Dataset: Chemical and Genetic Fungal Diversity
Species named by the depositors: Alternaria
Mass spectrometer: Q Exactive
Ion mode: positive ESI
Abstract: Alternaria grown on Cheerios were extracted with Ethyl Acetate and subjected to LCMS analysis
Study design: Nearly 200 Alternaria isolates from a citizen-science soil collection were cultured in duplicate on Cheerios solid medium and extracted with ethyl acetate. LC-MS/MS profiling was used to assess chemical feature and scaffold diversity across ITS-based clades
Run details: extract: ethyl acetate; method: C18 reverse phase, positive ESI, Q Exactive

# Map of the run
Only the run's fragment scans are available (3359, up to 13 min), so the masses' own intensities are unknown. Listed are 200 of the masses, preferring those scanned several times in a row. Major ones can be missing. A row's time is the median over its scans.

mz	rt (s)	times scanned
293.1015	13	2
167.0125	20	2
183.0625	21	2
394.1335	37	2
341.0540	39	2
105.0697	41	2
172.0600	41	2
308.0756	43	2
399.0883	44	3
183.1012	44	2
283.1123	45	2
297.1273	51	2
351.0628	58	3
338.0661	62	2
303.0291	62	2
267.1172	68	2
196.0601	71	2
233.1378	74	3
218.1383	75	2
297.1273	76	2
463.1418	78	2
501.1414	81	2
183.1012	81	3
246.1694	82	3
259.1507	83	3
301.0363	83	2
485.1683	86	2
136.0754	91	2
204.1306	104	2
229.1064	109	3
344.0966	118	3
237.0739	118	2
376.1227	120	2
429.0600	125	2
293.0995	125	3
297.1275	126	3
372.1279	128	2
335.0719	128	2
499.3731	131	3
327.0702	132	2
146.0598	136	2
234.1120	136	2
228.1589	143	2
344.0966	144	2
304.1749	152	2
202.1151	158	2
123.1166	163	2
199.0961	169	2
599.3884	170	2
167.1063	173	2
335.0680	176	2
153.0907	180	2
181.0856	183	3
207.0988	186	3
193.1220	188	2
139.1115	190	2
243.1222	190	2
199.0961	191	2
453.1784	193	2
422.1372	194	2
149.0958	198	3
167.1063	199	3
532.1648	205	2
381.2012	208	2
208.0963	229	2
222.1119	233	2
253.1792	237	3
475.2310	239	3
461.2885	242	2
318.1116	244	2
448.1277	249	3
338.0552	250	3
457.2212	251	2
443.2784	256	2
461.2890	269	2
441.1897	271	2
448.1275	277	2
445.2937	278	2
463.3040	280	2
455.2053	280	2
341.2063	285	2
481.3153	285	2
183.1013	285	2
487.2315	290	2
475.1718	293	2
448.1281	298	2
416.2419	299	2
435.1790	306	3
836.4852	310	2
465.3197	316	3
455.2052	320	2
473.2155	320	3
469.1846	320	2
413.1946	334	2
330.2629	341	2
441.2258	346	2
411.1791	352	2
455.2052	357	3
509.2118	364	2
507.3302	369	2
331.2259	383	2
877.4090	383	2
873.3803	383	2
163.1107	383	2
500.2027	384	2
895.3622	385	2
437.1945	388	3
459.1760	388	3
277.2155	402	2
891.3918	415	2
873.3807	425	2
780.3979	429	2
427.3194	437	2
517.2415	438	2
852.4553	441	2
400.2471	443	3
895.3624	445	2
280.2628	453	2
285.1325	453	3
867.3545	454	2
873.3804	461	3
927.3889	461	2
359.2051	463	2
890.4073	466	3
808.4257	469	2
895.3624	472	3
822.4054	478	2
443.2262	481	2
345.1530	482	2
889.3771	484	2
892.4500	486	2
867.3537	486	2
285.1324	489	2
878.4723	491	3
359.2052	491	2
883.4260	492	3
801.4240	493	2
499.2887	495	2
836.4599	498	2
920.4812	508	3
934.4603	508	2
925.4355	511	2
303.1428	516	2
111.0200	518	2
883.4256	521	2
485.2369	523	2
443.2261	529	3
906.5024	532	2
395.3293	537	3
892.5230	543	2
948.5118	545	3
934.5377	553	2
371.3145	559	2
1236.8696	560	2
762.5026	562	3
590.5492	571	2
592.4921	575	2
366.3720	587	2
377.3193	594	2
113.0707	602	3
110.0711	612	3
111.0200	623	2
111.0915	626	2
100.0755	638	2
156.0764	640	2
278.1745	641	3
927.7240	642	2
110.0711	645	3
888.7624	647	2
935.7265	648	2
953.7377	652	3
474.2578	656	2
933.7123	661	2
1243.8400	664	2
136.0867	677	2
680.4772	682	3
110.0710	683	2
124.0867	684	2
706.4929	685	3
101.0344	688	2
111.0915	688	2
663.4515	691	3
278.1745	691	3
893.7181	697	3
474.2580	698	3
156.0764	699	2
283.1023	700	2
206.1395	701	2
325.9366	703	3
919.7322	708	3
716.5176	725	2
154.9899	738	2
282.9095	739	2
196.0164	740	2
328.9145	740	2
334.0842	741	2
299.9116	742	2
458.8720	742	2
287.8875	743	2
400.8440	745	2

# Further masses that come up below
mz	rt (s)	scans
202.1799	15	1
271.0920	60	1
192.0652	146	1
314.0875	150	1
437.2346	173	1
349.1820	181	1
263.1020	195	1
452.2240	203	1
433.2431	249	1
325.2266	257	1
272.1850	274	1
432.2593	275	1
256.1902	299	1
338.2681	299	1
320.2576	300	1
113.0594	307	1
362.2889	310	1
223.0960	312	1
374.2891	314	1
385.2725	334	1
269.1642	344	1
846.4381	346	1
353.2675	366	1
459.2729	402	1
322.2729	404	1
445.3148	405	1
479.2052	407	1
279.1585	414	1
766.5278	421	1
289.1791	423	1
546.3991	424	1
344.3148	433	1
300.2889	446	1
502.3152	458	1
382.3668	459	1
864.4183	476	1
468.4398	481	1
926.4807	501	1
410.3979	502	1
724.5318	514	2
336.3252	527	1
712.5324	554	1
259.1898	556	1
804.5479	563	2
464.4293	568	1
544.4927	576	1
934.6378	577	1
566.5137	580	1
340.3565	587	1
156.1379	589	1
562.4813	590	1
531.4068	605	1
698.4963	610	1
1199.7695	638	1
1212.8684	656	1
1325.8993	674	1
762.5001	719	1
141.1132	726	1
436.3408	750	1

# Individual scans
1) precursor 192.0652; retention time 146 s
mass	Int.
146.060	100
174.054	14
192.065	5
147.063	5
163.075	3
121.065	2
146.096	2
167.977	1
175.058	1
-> Precursor loses H2O to 174.054, CH2O2 to 146.060. [M+H]+ of C10H9NO3, probably (2-oxo-2,3-dihydro-1H-indol-3-yl)acetic acid, O=C(O)CC1C(O)=Nc2ccccc21. Likely class: Indoles and derivatives.
Possible structures for C10H9NO3 [M+H]+ (probability): (2-oxo-2,3-dihydro-1H-indol-3-yl)acetic acid, O=C(O)CC1C(O)=Nc2ccccc21: 0.78; 4-hydroxy-1,2-dihydroquinoline-2-carboxylic acid, O=C(O)C1C=C(O)c2ccccc2N1: 0.03; something else: 0.19

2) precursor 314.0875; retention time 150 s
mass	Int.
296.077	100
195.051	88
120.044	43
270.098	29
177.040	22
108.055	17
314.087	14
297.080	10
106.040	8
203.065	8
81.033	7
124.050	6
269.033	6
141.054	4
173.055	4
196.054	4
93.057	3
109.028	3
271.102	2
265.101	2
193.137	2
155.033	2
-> Precursor loses H2O to 296.077, CO2 to 270.098. Tentatively 4-[(2,4-dioxo-1H-pteridin-6-yl)methylamino]benzoic acid, O=C(O)c1ccc(NCc2cnc3[nH]c(=O)[nH]c(=O)c3n2)cc1 (C14H11N5O4, [M+H]+). Likely class: Pteridines and derivatives.
Possible structures for C14H11N5O4 [M+H]+ (probability): 4-[(2,4-dioxo-1H-pteridin-6-yl)methylamino]benzoic acid, O=C(O)c1ccc(NCc2cnc3[nH]c(=O)[nH]c(=O)c3n2)cc1: 0.68; something else: 0.32

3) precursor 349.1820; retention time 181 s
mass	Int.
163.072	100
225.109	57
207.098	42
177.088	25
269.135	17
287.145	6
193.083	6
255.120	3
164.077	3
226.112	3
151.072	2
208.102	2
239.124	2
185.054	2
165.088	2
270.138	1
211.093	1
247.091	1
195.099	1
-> Tentatively COCN(CO)c1nc(N(CO)CO)nc(N(COC)COC)n1 or a related isomer (C12H24N6O6, [M+H]+). Likely class: Organonitrogen compounds.

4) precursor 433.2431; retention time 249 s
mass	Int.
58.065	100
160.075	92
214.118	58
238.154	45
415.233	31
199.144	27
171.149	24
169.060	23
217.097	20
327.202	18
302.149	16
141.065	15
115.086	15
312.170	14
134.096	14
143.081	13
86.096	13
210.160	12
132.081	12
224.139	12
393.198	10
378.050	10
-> Precursor loses H2O to 415.233. Tentatively CC(C)CC1NC(=O)C(C)N(C)C(=O)CNC(=O)C(C(O)c2ccccc2)N(C)C1=O or a related isomer (C22H32N4O5, [M+H]+). Likely class: Carboxylic acids and derivatives.

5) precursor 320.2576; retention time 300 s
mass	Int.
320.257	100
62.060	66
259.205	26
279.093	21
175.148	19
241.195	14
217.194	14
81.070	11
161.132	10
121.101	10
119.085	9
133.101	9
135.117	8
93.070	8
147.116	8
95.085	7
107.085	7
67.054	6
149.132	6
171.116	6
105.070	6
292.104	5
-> N-acylethanolamine; NAE 18:4; C20H33NO2; [M+H]+.

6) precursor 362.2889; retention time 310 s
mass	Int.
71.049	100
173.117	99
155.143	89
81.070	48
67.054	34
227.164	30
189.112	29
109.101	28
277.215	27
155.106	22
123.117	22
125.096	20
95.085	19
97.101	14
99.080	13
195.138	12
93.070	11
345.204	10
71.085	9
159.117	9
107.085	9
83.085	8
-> Tentatively the lipid FA 19:1;O3 (C19H36O5, [M+NH4]+).

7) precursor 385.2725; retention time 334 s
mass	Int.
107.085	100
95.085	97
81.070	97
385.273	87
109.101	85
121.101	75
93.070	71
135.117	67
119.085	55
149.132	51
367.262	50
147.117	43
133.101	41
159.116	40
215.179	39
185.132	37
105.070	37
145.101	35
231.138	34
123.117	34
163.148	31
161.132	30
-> terpestacin, C25H38O4, [M+H-H2O]+, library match (level 2). SMILES CC1=CCC2(C)C(=O)C(O)=C(C(C)CO)C2CC=C(C)C(O)CCC(C)=CCC1. Class: Organic oxygen compounds / Organooxygen compounds.

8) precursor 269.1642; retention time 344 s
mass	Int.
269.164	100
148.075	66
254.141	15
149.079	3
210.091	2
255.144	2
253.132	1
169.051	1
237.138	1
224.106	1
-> Level 2: Michler`s ketone | C17H20N2O | [M+H]+ | CN(C)c1ccc(C(=O)c2ccc(N(C)C)cc2)cc1. Class: Benzenoids / Benzene and substituted derivatives.

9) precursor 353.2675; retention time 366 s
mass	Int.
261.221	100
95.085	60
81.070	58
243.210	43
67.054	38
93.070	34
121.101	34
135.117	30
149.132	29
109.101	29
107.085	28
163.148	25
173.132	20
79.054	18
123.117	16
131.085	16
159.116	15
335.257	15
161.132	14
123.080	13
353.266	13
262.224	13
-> [M+H]+ of MG 18:3, C21H36O4.

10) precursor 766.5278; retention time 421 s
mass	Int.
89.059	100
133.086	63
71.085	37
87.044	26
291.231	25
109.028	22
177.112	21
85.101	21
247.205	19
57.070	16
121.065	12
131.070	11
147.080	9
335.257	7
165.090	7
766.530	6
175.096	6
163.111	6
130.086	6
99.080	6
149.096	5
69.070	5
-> Tentatively CCCCCCCCCc1ccc(OCCOCCOCCOCCOCCOCCOCCOCCOCCOCCOCCOCCO)cc1 or a related isomer (C39H72O13, [M+NH4]+).
Possible structures for C39H72O13 [M+NH4]+ (probability): CCCCCCCCCc1ccc(OCCOCCOCCOCCOCCOCCOCCOCCOCCOCCOCCOCCO)cc1: 0.33; CCCCCCC(C)(C)c1ccc(OCCOCCOCCOCCOCCOCCOCCOCCOCCOCCOCCOCCO)cc1: 0.04; something else: 0.63

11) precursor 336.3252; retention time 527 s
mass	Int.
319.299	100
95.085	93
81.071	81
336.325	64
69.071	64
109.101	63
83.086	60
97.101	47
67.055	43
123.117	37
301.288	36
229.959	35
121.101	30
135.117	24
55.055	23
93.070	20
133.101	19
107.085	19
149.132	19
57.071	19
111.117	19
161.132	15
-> Precursor loses NH3 to 319.299, H2O + NH3 to 301.288. Tentatively the lipid FA 22:2 amide (C22H41NO, [M+H]+).

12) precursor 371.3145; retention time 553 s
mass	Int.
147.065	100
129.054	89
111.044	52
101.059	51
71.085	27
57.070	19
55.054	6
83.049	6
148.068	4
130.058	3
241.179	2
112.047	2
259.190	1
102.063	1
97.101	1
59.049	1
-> [M+H]+, C22H42O4, CCCCC(CC)COC(=O)CCCCC(=O)OCC(CC)CCCC, Di(2-ethylhexyl) adipate [level 2]. Class: Lipids and lipid-like molecules > Fatty Acyls.

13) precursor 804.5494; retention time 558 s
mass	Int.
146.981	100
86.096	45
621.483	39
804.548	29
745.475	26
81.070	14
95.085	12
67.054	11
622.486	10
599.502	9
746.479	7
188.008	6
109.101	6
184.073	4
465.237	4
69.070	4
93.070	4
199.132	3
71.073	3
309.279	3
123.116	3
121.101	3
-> Precursor loses C3H9N to 745.475. Tentatively the lipid PC 36:4 (C44H80NO8P, [M+Na]+).

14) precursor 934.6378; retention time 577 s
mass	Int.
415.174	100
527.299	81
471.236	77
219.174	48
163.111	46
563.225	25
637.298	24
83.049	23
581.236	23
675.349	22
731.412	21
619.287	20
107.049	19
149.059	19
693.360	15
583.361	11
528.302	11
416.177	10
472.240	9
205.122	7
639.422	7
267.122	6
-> [M+NH4]+ of C56H84O10, probably CC(C)(C)c1cc(CCC(=O)OCC(CO)(COC(=O)CCc2cc(C(C)(C)C)c(O)c(C(C)(C)C)c2)COC(=O)CCc2cc(C(C)(C)C)c(O)c(C(C)(C)C)c2)cc(C(C)(C)C)c1O.
Possible structures for C56H84O10 [M+NH4]+ (probability): CC(C)(C)c1cc(CCC(=O)OCC(CO)(COC(=O)CCc2cc(C(C)(C)C)c(O)c(C(C)(C)C)c2)COC(=O)CCc2cc(C(C)(C)C)c(O)c(C(C)(C)C)c2)cc(C(C)(C)C)c1O: 0.75; something else: 0.25

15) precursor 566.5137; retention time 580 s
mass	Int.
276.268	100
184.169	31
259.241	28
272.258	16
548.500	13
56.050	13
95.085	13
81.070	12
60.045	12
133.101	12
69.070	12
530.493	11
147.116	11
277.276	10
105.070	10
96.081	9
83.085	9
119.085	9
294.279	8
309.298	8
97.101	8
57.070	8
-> Precursor loses 2 H2O to 530.493. Likely the lipid Cer 35:2;O3 (C35H67NO4, [M+H]+).

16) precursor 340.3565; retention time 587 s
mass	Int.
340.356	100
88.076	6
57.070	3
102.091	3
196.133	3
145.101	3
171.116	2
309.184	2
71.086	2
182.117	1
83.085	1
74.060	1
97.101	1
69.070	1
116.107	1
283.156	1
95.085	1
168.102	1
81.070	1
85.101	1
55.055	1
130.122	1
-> Tentatively Docosanamide, CCCCCCCCCCCCCCCCCCCCCC(N)=O or a related isomer (C22H45NO, [M+H]+). Likely class: Fatty Acyls.
Possible structures for C22H45NO [M+H]+ (probability): Docosanamide, CCCCCCCCCCCCCCCCCCCCCC(N)=O: 0.39; something else: 0.61

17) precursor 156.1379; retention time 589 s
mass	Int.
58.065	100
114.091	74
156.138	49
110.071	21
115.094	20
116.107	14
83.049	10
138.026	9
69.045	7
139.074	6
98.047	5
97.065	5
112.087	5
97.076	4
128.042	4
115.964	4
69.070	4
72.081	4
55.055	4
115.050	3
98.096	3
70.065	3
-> Precursor loses C3H6 to 114.091. Tentatively Triacetonamine, CC1(C)CC(=O)CC(C)(C)N1 (C9H17NO, [M+H]+).
Possible structures for C9H17NO [M+H]+ (probability): Triacetonamine, CC1(C)CC(=O)CC(C)(C)N1: 0.57; something else: 0.43

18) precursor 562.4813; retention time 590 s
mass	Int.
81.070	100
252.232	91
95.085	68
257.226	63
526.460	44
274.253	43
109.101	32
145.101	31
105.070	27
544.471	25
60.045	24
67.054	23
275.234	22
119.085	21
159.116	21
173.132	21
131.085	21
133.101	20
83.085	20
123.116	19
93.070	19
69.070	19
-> Precursor loses H2O to 544.471, 2 H2O to 526.460. Tentatively the lipid Cer 35:4;O3 (C35H63NO4, [M+H]+).

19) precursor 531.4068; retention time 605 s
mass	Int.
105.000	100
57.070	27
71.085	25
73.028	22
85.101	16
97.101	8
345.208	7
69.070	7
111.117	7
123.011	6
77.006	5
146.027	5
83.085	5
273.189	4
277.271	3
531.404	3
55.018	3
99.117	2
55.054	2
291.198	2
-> [M+H]+ of C30H58O5S; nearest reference CCCCCCCCCCCCOC(=O)CCSCCC(=O)OCCCCCCC(O)CCCCC, or a close isomer. Chain, branch and double-bond positions are not determined. Belongs to Organic acids and derivatives > Carboxylic acids and derivatives.

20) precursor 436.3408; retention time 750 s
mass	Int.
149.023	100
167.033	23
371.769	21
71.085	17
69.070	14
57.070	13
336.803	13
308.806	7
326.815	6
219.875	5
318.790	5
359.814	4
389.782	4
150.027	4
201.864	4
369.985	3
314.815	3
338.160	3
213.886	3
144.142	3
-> Tentatively Diisononyl phthalate, CC(C)CCCCCCOC(=O)c1ccccc1C(=O)OCCCCCCC(C)C or a related isomer (C26H42O4, [M+NH4]+). Likely class: Benzene and substituted derivatives. This scan alone may not settle the call.
Possible structures for C26H42O4 [M+NH4]+ (probability): Diisononyl phthalate, CC(C)CCCCCCOC(=O)c1ccccc1C(=O)OCCCCCCC(C)C: 0.23; Dinonyl phthalate, CCCCCCCCCOC(=O)c1ccccc1C(=O)OCCCCCCCCC: 0.04; something else: 0.73

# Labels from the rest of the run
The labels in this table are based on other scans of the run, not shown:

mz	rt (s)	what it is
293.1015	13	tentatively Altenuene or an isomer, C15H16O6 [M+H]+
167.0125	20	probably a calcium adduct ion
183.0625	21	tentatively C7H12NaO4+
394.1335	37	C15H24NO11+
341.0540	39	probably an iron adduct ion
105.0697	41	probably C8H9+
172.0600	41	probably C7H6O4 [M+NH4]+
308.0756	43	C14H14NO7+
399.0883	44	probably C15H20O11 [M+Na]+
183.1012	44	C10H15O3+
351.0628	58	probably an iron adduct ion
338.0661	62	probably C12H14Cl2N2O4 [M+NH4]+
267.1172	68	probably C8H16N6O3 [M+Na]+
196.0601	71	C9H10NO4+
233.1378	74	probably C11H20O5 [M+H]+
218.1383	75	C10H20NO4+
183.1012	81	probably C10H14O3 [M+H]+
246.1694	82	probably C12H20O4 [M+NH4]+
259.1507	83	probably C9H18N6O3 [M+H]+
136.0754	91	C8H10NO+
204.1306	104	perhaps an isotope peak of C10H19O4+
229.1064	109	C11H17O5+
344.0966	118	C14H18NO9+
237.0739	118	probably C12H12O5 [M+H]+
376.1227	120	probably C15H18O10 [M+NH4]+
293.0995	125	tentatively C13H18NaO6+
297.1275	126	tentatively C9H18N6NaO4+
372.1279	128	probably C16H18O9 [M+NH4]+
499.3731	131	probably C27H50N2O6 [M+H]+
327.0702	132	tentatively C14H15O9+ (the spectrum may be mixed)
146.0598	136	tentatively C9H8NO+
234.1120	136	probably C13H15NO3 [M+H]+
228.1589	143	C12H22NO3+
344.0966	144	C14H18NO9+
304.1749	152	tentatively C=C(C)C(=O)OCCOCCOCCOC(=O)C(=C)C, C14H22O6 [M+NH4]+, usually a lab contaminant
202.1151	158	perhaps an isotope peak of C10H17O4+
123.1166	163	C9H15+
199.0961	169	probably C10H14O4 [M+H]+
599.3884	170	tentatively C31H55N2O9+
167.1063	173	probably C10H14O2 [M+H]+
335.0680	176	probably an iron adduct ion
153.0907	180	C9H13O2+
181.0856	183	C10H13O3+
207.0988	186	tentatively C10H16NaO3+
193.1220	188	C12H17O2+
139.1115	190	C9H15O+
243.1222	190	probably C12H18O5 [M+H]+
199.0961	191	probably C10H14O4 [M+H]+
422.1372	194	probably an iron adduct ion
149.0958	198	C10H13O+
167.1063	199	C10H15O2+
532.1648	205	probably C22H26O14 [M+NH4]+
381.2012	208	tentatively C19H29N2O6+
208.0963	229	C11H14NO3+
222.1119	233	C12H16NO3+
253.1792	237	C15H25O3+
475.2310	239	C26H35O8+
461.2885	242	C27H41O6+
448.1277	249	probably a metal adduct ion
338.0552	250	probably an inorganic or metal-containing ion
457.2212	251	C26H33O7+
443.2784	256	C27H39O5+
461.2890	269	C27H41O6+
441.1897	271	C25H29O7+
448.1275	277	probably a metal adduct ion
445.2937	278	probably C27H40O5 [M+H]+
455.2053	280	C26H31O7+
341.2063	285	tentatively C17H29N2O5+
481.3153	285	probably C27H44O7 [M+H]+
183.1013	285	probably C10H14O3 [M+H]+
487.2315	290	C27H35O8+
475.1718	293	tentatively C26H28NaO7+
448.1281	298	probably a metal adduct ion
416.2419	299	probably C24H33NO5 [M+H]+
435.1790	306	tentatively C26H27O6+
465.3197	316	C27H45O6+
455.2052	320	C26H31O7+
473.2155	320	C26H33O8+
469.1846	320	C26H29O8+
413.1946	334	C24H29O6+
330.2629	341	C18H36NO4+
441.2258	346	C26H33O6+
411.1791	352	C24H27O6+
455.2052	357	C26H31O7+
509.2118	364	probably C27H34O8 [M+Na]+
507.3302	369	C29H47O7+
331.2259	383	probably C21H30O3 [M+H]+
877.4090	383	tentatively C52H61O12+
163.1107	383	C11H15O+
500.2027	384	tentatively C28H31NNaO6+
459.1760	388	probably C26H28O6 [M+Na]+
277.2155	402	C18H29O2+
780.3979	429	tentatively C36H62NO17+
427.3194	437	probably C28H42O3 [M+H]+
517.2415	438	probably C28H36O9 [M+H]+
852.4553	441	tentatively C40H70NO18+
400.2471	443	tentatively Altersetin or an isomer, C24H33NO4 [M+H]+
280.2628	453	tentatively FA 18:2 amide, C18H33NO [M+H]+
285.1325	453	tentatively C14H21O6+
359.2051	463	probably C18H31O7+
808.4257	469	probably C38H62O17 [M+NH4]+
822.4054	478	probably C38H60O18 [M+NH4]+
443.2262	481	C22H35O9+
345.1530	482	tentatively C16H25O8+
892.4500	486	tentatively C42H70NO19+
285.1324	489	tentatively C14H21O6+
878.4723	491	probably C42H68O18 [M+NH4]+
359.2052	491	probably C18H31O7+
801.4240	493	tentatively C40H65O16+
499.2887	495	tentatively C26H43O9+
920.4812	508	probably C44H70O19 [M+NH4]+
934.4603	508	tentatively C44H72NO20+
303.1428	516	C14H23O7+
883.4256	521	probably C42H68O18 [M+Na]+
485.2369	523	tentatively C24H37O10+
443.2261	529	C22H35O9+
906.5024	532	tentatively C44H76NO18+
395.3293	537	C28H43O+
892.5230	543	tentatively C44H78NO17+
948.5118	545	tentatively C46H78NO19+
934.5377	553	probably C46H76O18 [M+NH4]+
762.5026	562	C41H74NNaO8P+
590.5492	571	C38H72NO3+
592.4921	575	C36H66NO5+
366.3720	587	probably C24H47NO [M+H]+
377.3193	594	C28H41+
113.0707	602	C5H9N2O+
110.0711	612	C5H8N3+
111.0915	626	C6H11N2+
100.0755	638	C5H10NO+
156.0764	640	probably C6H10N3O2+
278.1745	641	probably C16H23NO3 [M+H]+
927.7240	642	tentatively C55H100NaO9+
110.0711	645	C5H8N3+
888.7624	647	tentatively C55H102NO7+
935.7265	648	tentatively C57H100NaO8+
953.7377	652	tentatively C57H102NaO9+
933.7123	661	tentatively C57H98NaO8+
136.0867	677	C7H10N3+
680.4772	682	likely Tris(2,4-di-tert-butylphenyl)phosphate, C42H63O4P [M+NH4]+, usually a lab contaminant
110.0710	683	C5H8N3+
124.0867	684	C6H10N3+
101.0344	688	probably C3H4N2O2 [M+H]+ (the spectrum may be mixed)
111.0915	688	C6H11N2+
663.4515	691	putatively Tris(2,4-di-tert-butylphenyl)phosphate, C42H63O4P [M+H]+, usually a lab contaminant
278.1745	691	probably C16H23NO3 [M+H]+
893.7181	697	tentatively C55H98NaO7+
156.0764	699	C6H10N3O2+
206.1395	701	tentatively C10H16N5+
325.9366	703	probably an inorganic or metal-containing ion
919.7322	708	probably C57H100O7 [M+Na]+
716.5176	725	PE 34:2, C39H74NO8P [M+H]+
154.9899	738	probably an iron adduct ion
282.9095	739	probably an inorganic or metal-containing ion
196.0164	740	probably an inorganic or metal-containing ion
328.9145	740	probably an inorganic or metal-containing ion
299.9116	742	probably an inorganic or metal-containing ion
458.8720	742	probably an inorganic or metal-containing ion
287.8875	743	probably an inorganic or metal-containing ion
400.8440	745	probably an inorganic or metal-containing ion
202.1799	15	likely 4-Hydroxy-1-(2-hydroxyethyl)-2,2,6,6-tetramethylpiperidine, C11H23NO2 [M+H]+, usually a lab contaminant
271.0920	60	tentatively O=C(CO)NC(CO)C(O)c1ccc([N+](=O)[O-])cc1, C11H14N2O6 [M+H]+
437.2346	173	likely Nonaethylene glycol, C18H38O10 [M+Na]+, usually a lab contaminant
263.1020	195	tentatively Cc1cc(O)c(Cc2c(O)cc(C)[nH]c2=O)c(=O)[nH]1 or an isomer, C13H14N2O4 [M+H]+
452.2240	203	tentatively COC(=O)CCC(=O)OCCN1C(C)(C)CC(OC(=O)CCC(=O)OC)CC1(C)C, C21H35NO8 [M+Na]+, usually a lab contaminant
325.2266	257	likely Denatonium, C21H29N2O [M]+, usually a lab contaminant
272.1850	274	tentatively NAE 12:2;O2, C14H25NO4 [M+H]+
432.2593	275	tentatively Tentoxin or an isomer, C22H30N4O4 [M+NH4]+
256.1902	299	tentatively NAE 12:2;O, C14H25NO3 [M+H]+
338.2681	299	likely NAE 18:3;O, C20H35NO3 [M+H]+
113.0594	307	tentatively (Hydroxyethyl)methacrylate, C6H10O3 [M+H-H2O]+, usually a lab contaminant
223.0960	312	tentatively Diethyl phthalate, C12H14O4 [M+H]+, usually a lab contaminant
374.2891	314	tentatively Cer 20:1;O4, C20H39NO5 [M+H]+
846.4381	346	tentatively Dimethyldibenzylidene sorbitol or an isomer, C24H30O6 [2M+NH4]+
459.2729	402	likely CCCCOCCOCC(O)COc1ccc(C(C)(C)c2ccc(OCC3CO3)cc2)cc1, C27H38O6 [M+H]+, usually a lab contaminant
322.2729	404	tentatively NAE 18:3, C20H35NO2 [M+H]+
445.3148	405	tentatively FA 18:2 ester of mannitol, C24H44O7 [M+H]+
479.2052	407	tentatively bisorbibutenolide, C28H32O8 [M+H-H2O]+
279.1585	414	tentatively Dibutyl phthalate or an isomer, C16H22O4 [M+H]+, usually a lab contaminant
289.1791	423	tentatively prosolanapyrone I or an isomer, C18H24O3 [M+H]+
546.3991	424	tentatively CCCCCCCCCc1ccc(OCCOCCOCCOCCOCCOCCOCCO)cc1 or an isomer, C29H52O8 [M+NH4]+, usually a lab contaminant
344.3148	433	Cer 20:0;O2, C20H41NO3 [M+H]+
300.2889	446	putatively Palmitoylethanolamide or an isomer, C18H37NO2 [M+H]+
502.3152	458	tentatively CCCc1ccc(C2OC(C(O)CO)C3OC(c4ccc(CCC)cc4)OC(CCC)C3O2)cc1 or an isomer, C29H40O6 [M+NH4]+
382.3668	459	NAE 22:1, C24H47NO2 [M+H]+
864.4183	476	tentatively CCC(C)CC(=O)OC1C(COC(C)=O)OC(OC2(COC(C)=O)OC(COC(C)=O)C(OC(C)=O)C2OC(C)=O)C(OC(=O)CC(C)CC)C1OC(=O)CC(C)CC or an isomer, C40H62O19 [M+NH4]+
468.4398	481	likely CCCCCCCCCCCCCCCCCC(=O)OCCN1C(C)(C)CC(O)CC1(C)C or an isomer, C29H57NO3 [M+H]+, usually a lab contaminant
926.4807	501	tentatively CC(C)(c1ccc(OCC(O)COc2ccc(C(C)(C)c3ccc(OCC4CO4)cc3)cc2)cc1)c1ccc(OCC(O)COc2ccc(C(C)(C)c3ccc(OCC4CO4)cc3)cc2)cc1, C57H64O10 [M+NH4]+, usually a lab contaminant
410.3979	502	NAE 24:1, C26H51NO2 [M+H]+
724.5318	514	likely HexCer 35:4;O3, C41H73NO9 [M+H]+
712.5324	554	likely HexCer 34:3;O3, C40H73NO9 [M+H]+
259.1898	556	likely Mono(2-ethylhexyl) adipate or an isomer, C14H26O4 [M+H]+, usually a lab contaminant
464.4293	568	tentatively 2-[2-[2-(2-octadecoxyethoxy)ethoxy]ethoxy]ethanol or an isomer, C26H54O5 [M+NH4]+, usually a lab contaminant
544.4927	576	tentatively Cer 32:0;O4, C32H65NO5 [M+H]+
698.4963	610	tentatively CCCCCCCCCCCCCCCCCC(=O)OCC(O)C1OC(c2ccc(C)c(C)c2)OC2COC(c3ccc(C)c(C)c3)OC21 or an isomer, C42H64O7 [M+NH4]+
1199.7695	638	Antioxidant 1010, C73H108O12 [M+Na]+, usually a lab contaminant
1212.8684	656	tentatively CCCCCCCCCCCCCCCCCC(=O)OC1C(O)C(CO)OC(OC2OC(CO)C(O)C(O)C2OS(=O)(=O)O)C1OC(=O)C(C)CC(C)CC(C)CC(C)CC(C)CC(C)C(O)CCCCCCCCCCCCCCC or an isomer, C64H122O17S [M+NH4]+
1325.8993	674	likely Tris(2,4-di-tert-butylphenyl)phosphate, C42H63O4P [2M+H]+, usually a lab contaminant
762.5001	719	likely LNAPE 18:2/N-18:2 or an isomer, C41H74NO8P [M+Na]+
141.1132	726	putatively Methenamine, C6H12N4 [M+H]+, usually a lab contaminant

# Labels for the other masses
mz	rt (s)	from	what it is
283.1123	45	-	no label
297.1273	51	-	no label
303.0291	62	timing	probably [M+H-H2O]+ of the molecule that gives 338.0661 (C12H14Cl2N2O4)
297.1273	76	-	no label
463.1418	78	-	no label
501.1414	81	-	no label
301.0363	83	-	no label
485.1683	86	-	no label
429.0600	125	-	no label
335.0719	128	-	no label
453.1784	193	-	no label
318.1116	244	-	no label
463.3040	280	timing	probably [M+H-H2O]+ of the molecule that gives 481.3153 (C27H44O7)
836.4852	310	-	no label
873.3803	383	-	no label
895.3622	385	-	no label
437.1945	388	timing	probably [M+H]+ of the molecule that gives 459.1760 (C26H28O6)
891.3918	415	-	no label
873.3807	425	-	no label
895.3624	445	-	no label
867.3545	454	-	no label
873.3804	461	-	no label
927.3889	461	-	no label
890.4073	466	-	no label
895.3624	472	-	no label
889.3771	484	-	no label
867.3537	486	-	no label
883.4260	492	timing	probably [M+Na]+ of the molecule that gives 878.4723 (C42H68O18)
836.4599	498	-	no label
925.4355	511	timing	probably [M+Na]+ of the molecule that gives 920.4812 (C44H70O19)
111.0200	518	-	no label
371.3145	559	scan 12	putatively Di(2-ethylhexyl) adipate, C22H42O4 [M+H]+, usually a lab contaminant
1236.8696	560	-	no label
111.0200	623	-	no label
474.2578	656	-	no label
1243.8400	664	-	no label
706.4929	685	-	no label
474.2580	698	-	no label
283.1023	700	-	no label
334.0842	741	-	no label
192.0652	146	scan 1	likely (2-oxo-2,3-dihydro-1H-indol-3-yl)acetic acid, C10H9NO3 [M+H]+
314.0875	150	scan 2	tentatively 4-[(2,4-dioxo-1H-pteridin-6-yl)methylamino]benzoic acid, C14H11N5O4 [M+H]+
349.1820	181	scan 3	tentatively COCN(CO)c1nc(N(CO)CO)nc(N(COC)COC)n1 or an isomer, C12H24N6O6 [M+H]+, usually a lab contaminant
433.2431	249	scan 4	tentatively CC(C)CC1NC(=O)C(C)N(C)C(=O)CNC(=O)C(C(O)c2ccccc2)N(C)C1=O or an isomer, C22H32N4O5 [M+H]+
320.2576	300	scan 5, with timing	NAE 18:4, C20H33NO2 [M+H]+, though it may just be [M+H-H2O]+ of the molecule that gives 338.2681 (likely NAE 18:3;O)
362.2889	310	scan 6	tentatively FA 19:1;O3, C19H36O5 [M+NH4]+
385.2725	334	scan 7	putatively terpestacin, C25H38O4 [M+H-H2O]+
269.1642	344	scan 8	putatively Michler`s ketone, C17H20N2O [M+H]+, usually a lab contaminant
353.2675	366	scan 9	MG 18:3, C21H36O4 [M+H]+
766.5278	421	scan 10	tentatively CCCCCCCCCc1ccc(OCCOCCOCCOCCOCCOCCOCCOCCOCCOCCOCCOCCO)cc1 or an isomer, C39H72O13 [M+NH4]+, usually a lab contaminant
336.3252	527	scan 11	tentatively FA 22:2 amide, C22H41NO [M+H]+, usually a lab contaminant
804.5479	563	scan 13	tentatively PC 36:4, C44H80NO8P [M+Na]+
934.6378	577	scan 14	likely CC(C)(C)c1cc(CCC(=O)OCC(CO)(COC(=O)CCc2cc(C(C)(C)C)c(O)c(C(C)(C)C)c2)COC(=O)CCc2cc(C(C)(C)C)c(O)c(C(C)(C)C)c2)cc(C(C)(C)C)c1O, C56H84O10 [M+NH4]+, usually a lab contaminant
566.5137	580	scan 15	likely Cer 35:2;O3, C35H67NO4 [M+H]+
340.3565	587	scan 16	tentatively Docosanamide or an isomer, C22H45NO [M+H]+, usually a lab contaminant
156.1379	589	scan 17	tentatively Triacetonamine, C9H17NO [M+H]+, usually a lab contaminant
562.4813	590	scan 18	tentatively Cer 35:4;O3, C35H63NO4 [M+H]+
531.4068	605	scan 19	tentatively CCCCCCCCCCCCOC(=O)CCSCCC(=O)OCCCCCCC(O)CCCCC or an isomer, C30H58O5S [M+H]+, usually a lab contaminant
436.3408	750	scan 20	tentatively Diisononyl phthalate or an isomer, C26H42O4 [M+NH4]+, usually a lab contaminant

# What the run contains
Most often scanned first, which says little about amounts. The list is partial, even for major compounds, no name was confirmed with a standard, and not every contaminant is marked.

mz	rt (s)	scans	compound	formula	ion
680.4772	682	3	likely Tris(2,4-di-tert-butylphenyl)phosphate, usually a lab contaminant	C42H63O4P	[M+NH4]+
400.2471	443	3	tentatively Altersetin or an isomer	C24H33NO4	[M+H]+
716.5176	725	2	PE 34:2	C39H74NO8P	[M+H]+
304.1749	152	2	tentatively C=C(C)C(=O)OCCOCCOCCOC(=O)C(=C)C, usually a lab contaminant	C14H22O6	[M+NH4]+
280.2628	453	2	tentatively FA 18:2 amide	C18H33NO	[M+H]+
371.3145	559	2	putatively Di(2-ethylhexyl) adipate, usually a lab contaminant	C22H42O4	[M+H]+
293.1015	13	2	tentatively Altenuene or an isomer	C15H16O6	[M+H]+
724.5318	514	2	likely HexCer 35:4;O3	C41H73NO9	[M+H]+
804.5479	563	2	tentatively PC 36:4	C44H80NO8P	[M+Na]+
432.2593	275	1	tentatively Tentoxin or an isomer	C22H30N4O4	[M+NH4]+
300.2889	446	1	putatively Palmitoylethanolamide or an isomer	C18H37NO2	[M+H]+
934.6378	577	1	likely CC(C)(C)c1cc(CCC(=O)OCC(CO)(COC(=O)CCc2cc(C(C)(C)C)c(O)c(C(C)(C)C)c2)COC(=O)CCc2cc(C(C)(C)C)c(O)c(C(C)(C)C)c2)cc(C(C)(C)C)c1O, usually a lab contaminant	C56H84O10	[M+NH4]+
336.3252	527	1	tentatively FA 22:2 amide, usually a lab contaminant	C22H41NO	[M+H]+
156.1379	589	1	tentatively Triacetonamine, usually a lab contaminant	C9H17NO	[M+H]+
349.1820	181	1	tentatively COCN(CO)c1nc(N(CO)CO)nc(N(COC)COC)n1 or an isomer, usually a lab contaminant	C12H24N6O6	[M+H]+
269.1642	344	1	putatively Michler`s ketone, usually a lab contaminant	C17H20N2O	[M+H]+
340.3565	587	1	tentatively Docosanamide or an isomer, usually a lab contaminant	C22H45NO	[M+H]+
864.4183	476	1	tentatively CCC(C)CC(=O)OC1C(COC(C)=O)OC(OC2(COC(C)=O)OC(COC(C)=O)C(OC(C)=O)C2OC(C)=O)C(OC(=O)CC(C)CC)C1OC(=O)CC(C)CC or an isomer	C40H62O19	[M+NH4]+
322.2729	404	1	tentatively NAE 18:3	C20H35NO2	[M+H]+
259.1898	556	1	likely Mono(2-ethylhexyl) adipate or an isomer, usually a lab contaminant	C14H26O4	[M+H]+
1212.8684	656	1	tentatively CCCCCCCCCCCCCCCCCC(=O)OC1C(O)C(CO)OC(OC2OC(CO)C(O)C(O)C2OS(=O)(=O)O)C1OC(=O)C(C)CC(C)CC(C)CC(C)CC(C)CC(C)C(O)CCCCCCCCCCCCCCC or an isomer	C64H122O17S	[M+NH4]+
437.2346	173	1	likely Nonaethylene glycol, usually a lab contaminant	C18H38O10	[M+Na]+
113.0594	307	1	tentatively (Hydroxyethyl)methacrylate, usually a lab contaminant	C6H10O3	[M+H-H2O]+
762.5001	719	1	likely LNAPE 18:2/N-18:2 or an isomer	C41H74NO8P	[M+Na]+
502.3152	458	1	tentatively CCCc1ccc(C2OC(C(O)CO)C3OC(c4ccc(CCC)cc4)OC(CCC)C3O2)cc1 or an isomer	C29H40O6	[M+NH4]+
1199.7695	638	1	Antioxidant 1010, usually a lab contaminant	C73H108O12	[M+Na]+
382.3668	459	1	NAE 22:1	C24H47NO2	[M+H]+
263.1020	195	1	tentatively Cc1cc(O)c(Cc2c(O)cc(C)[nH]c2=O)c(=O)[nH]1 or an isomer	C13H14N2O4	[M+H]+
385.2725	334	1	putatively terpestacin	C25H38O4	[M+H-H2O]+
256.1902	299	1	tentatively NAE 12:2;O	C14H25NO3	[M+H]+
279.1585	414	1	tentatively Dibutyl phthalate or an isomer, usually a lab contaminant	C16H22O4	[M+H]+
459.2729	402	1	likely CCCCOCCOCC(O)COc1ccc(C(C)(C)c2ccc(OCC3CO3)cc2)cc1, usually a lab contaminant	C27H38O6	[M+H]+
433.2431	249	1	tentatively CC(C)CC1NC(=O)C(C)N(C)C(=O)CNC(=O)C(C(O)c2ccccc2)N(C)C1=O or an isomer	C22H32N4O5	[M+H]+
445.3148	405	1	tentatively FA 18:2 ester of mannitol	C24H44O7	[M+H]+
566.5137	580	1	likely Cer 35:2;O3	C35H67NO4	[M+H]+
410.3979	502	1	NAE 24:1	C26H51NO2	[M+H]+
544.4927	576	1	tentatively Cer 32:0;O4	C32H65NO5	[M+H]+
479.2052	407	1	tentatively bisorbibutenolide	C28H32O8	[M+H-H2O]+
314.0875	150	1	tentatively 4-[(2,4-dioxo-1H-pteridin-6-yl)methylamino]benzoic acid	C14H11N5O4	[M+H]+
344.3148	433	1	Cer 20:0;O2	C20H41NO3	[M+H]+
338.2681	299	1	likely NAE 18:3;O	C20H35NO3	[M+H]+
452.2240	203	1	tentatively COC(=O)CCC(=O)OCCN1C(C)(C)CC(OC(=O)CCC(=O)OC)CC1(C)C, usually a lab contaminant	C21H35NO8	[M+Na]+
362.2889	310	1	tentatively FA 19:1;O3	C19H36O5	[M+NH4]+
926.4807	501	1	tentatively CC(C)(c1ccc(OCC(O)COc2ccc(C(C)(C)c3ccc(OCC4CO4)cc3)cc2)cc1)c1ccc(OCC(O)COc2ccc(C(C)(C)c3ccc(OCC4CO4)cc3)cc2)cc1, usually a lab contaminant	C57H64O10	[M+NH4]+
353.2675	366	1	MG 18:3	C21H36O4	[M+H]+
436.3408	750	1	tentatively Diisononyl phthalate or an isomer, usually a lab contaminant	C26H42O4	[M+NH4]+
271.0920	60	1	tentatively O=C(CO)NC(CO)C(O)c1ccc([N+](=O)[O-])cc1	C11H14N2O6	[M+H]+
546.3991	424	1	tentatively CCCCCCCCCc1ccc(OCCOCCOCCOCCOCCOCCOCCO)cc1 or an isomer, usually a lab contaminant	C29H52O8	[M+NH4]+
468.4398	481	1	likely CCCCCCCCCCCCCCCCCC(=O)OCCN1C(C)(C)CC(O)CC1(C)C or an isomer, usually a lab contaminant	C29H57NO3	[M+H]+
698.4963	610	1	tentatively CCCCCCCCCCCCCCCCCC(=O)OCC(O)C1OC(c2ccc(C)c(C)c2)OC2COC(c3ccc(C)c(C)c3)OC21 or an isomer	C42H64O7	[M+NH4]+
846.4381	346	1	tentatively Dimethyldibenzylidene sorbitol or an isomer	C24H30O6	[2M+NH4]+
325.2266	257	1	likely Denatonium, usually a lab contaminant	C21H29N2O	[M]+
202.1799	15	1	likely 4-Hydroxy-1-(2-hydroxyethyl)-2,2,6,6-tetramethylpiperidine, usually a lab contaminant	C11H23NO2	[M+H]+
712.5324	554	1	likely HexCer 34:3;O3	C40H73NO9	[M+H]+
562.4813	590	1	tentatively Cer 35:4;O3	C35H63NO4	[M+H]+
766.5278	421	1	tentatively CCCCCCCCCc1ccc(OCCOCCOCCOCCOCCOCCOCCOCCOCCOCCOCCOCCO)cc1 or an isomer, usually a lab contaminant	C39H72O13	[M+NH4]+
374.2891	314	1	tentatively Cer 20:1;O4	C20H39NO5	[M+H]+
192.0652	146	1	likely (2-oxo-2,3-dihydro-1H-indol-3-yl)acetic acid	C10H9NO3	[M+H]+
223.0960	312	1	tentatively Diethyl phthalate, usually a lab contaminant	C12H14O4	[M+H]+
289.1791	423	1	tentatively prosolanapyrone I or an isomer	C18H24O3	[M+H]+
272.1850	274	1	tentatively NAE 12:2;O2	C14H25NO4	[M+H]+
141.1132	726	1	putatively Methenamine, usually a lab contaminant	C6H12N4	[M+H]+
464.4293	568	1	tentatively 2-[2-[2-(2-octadecoxyethoxy)ethoxy]ethoxy]ethanol or an isomer, usually a lab contaminant	C26H54O5	[M+NH4]+
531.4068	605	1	tentatively CCCCCCCCCCCCOC(=O)CCSCCC(=O)OCCCCCCC(O)CCCCC or an isomer, usually a lab contaminant	C30H58O5S	[M+H]+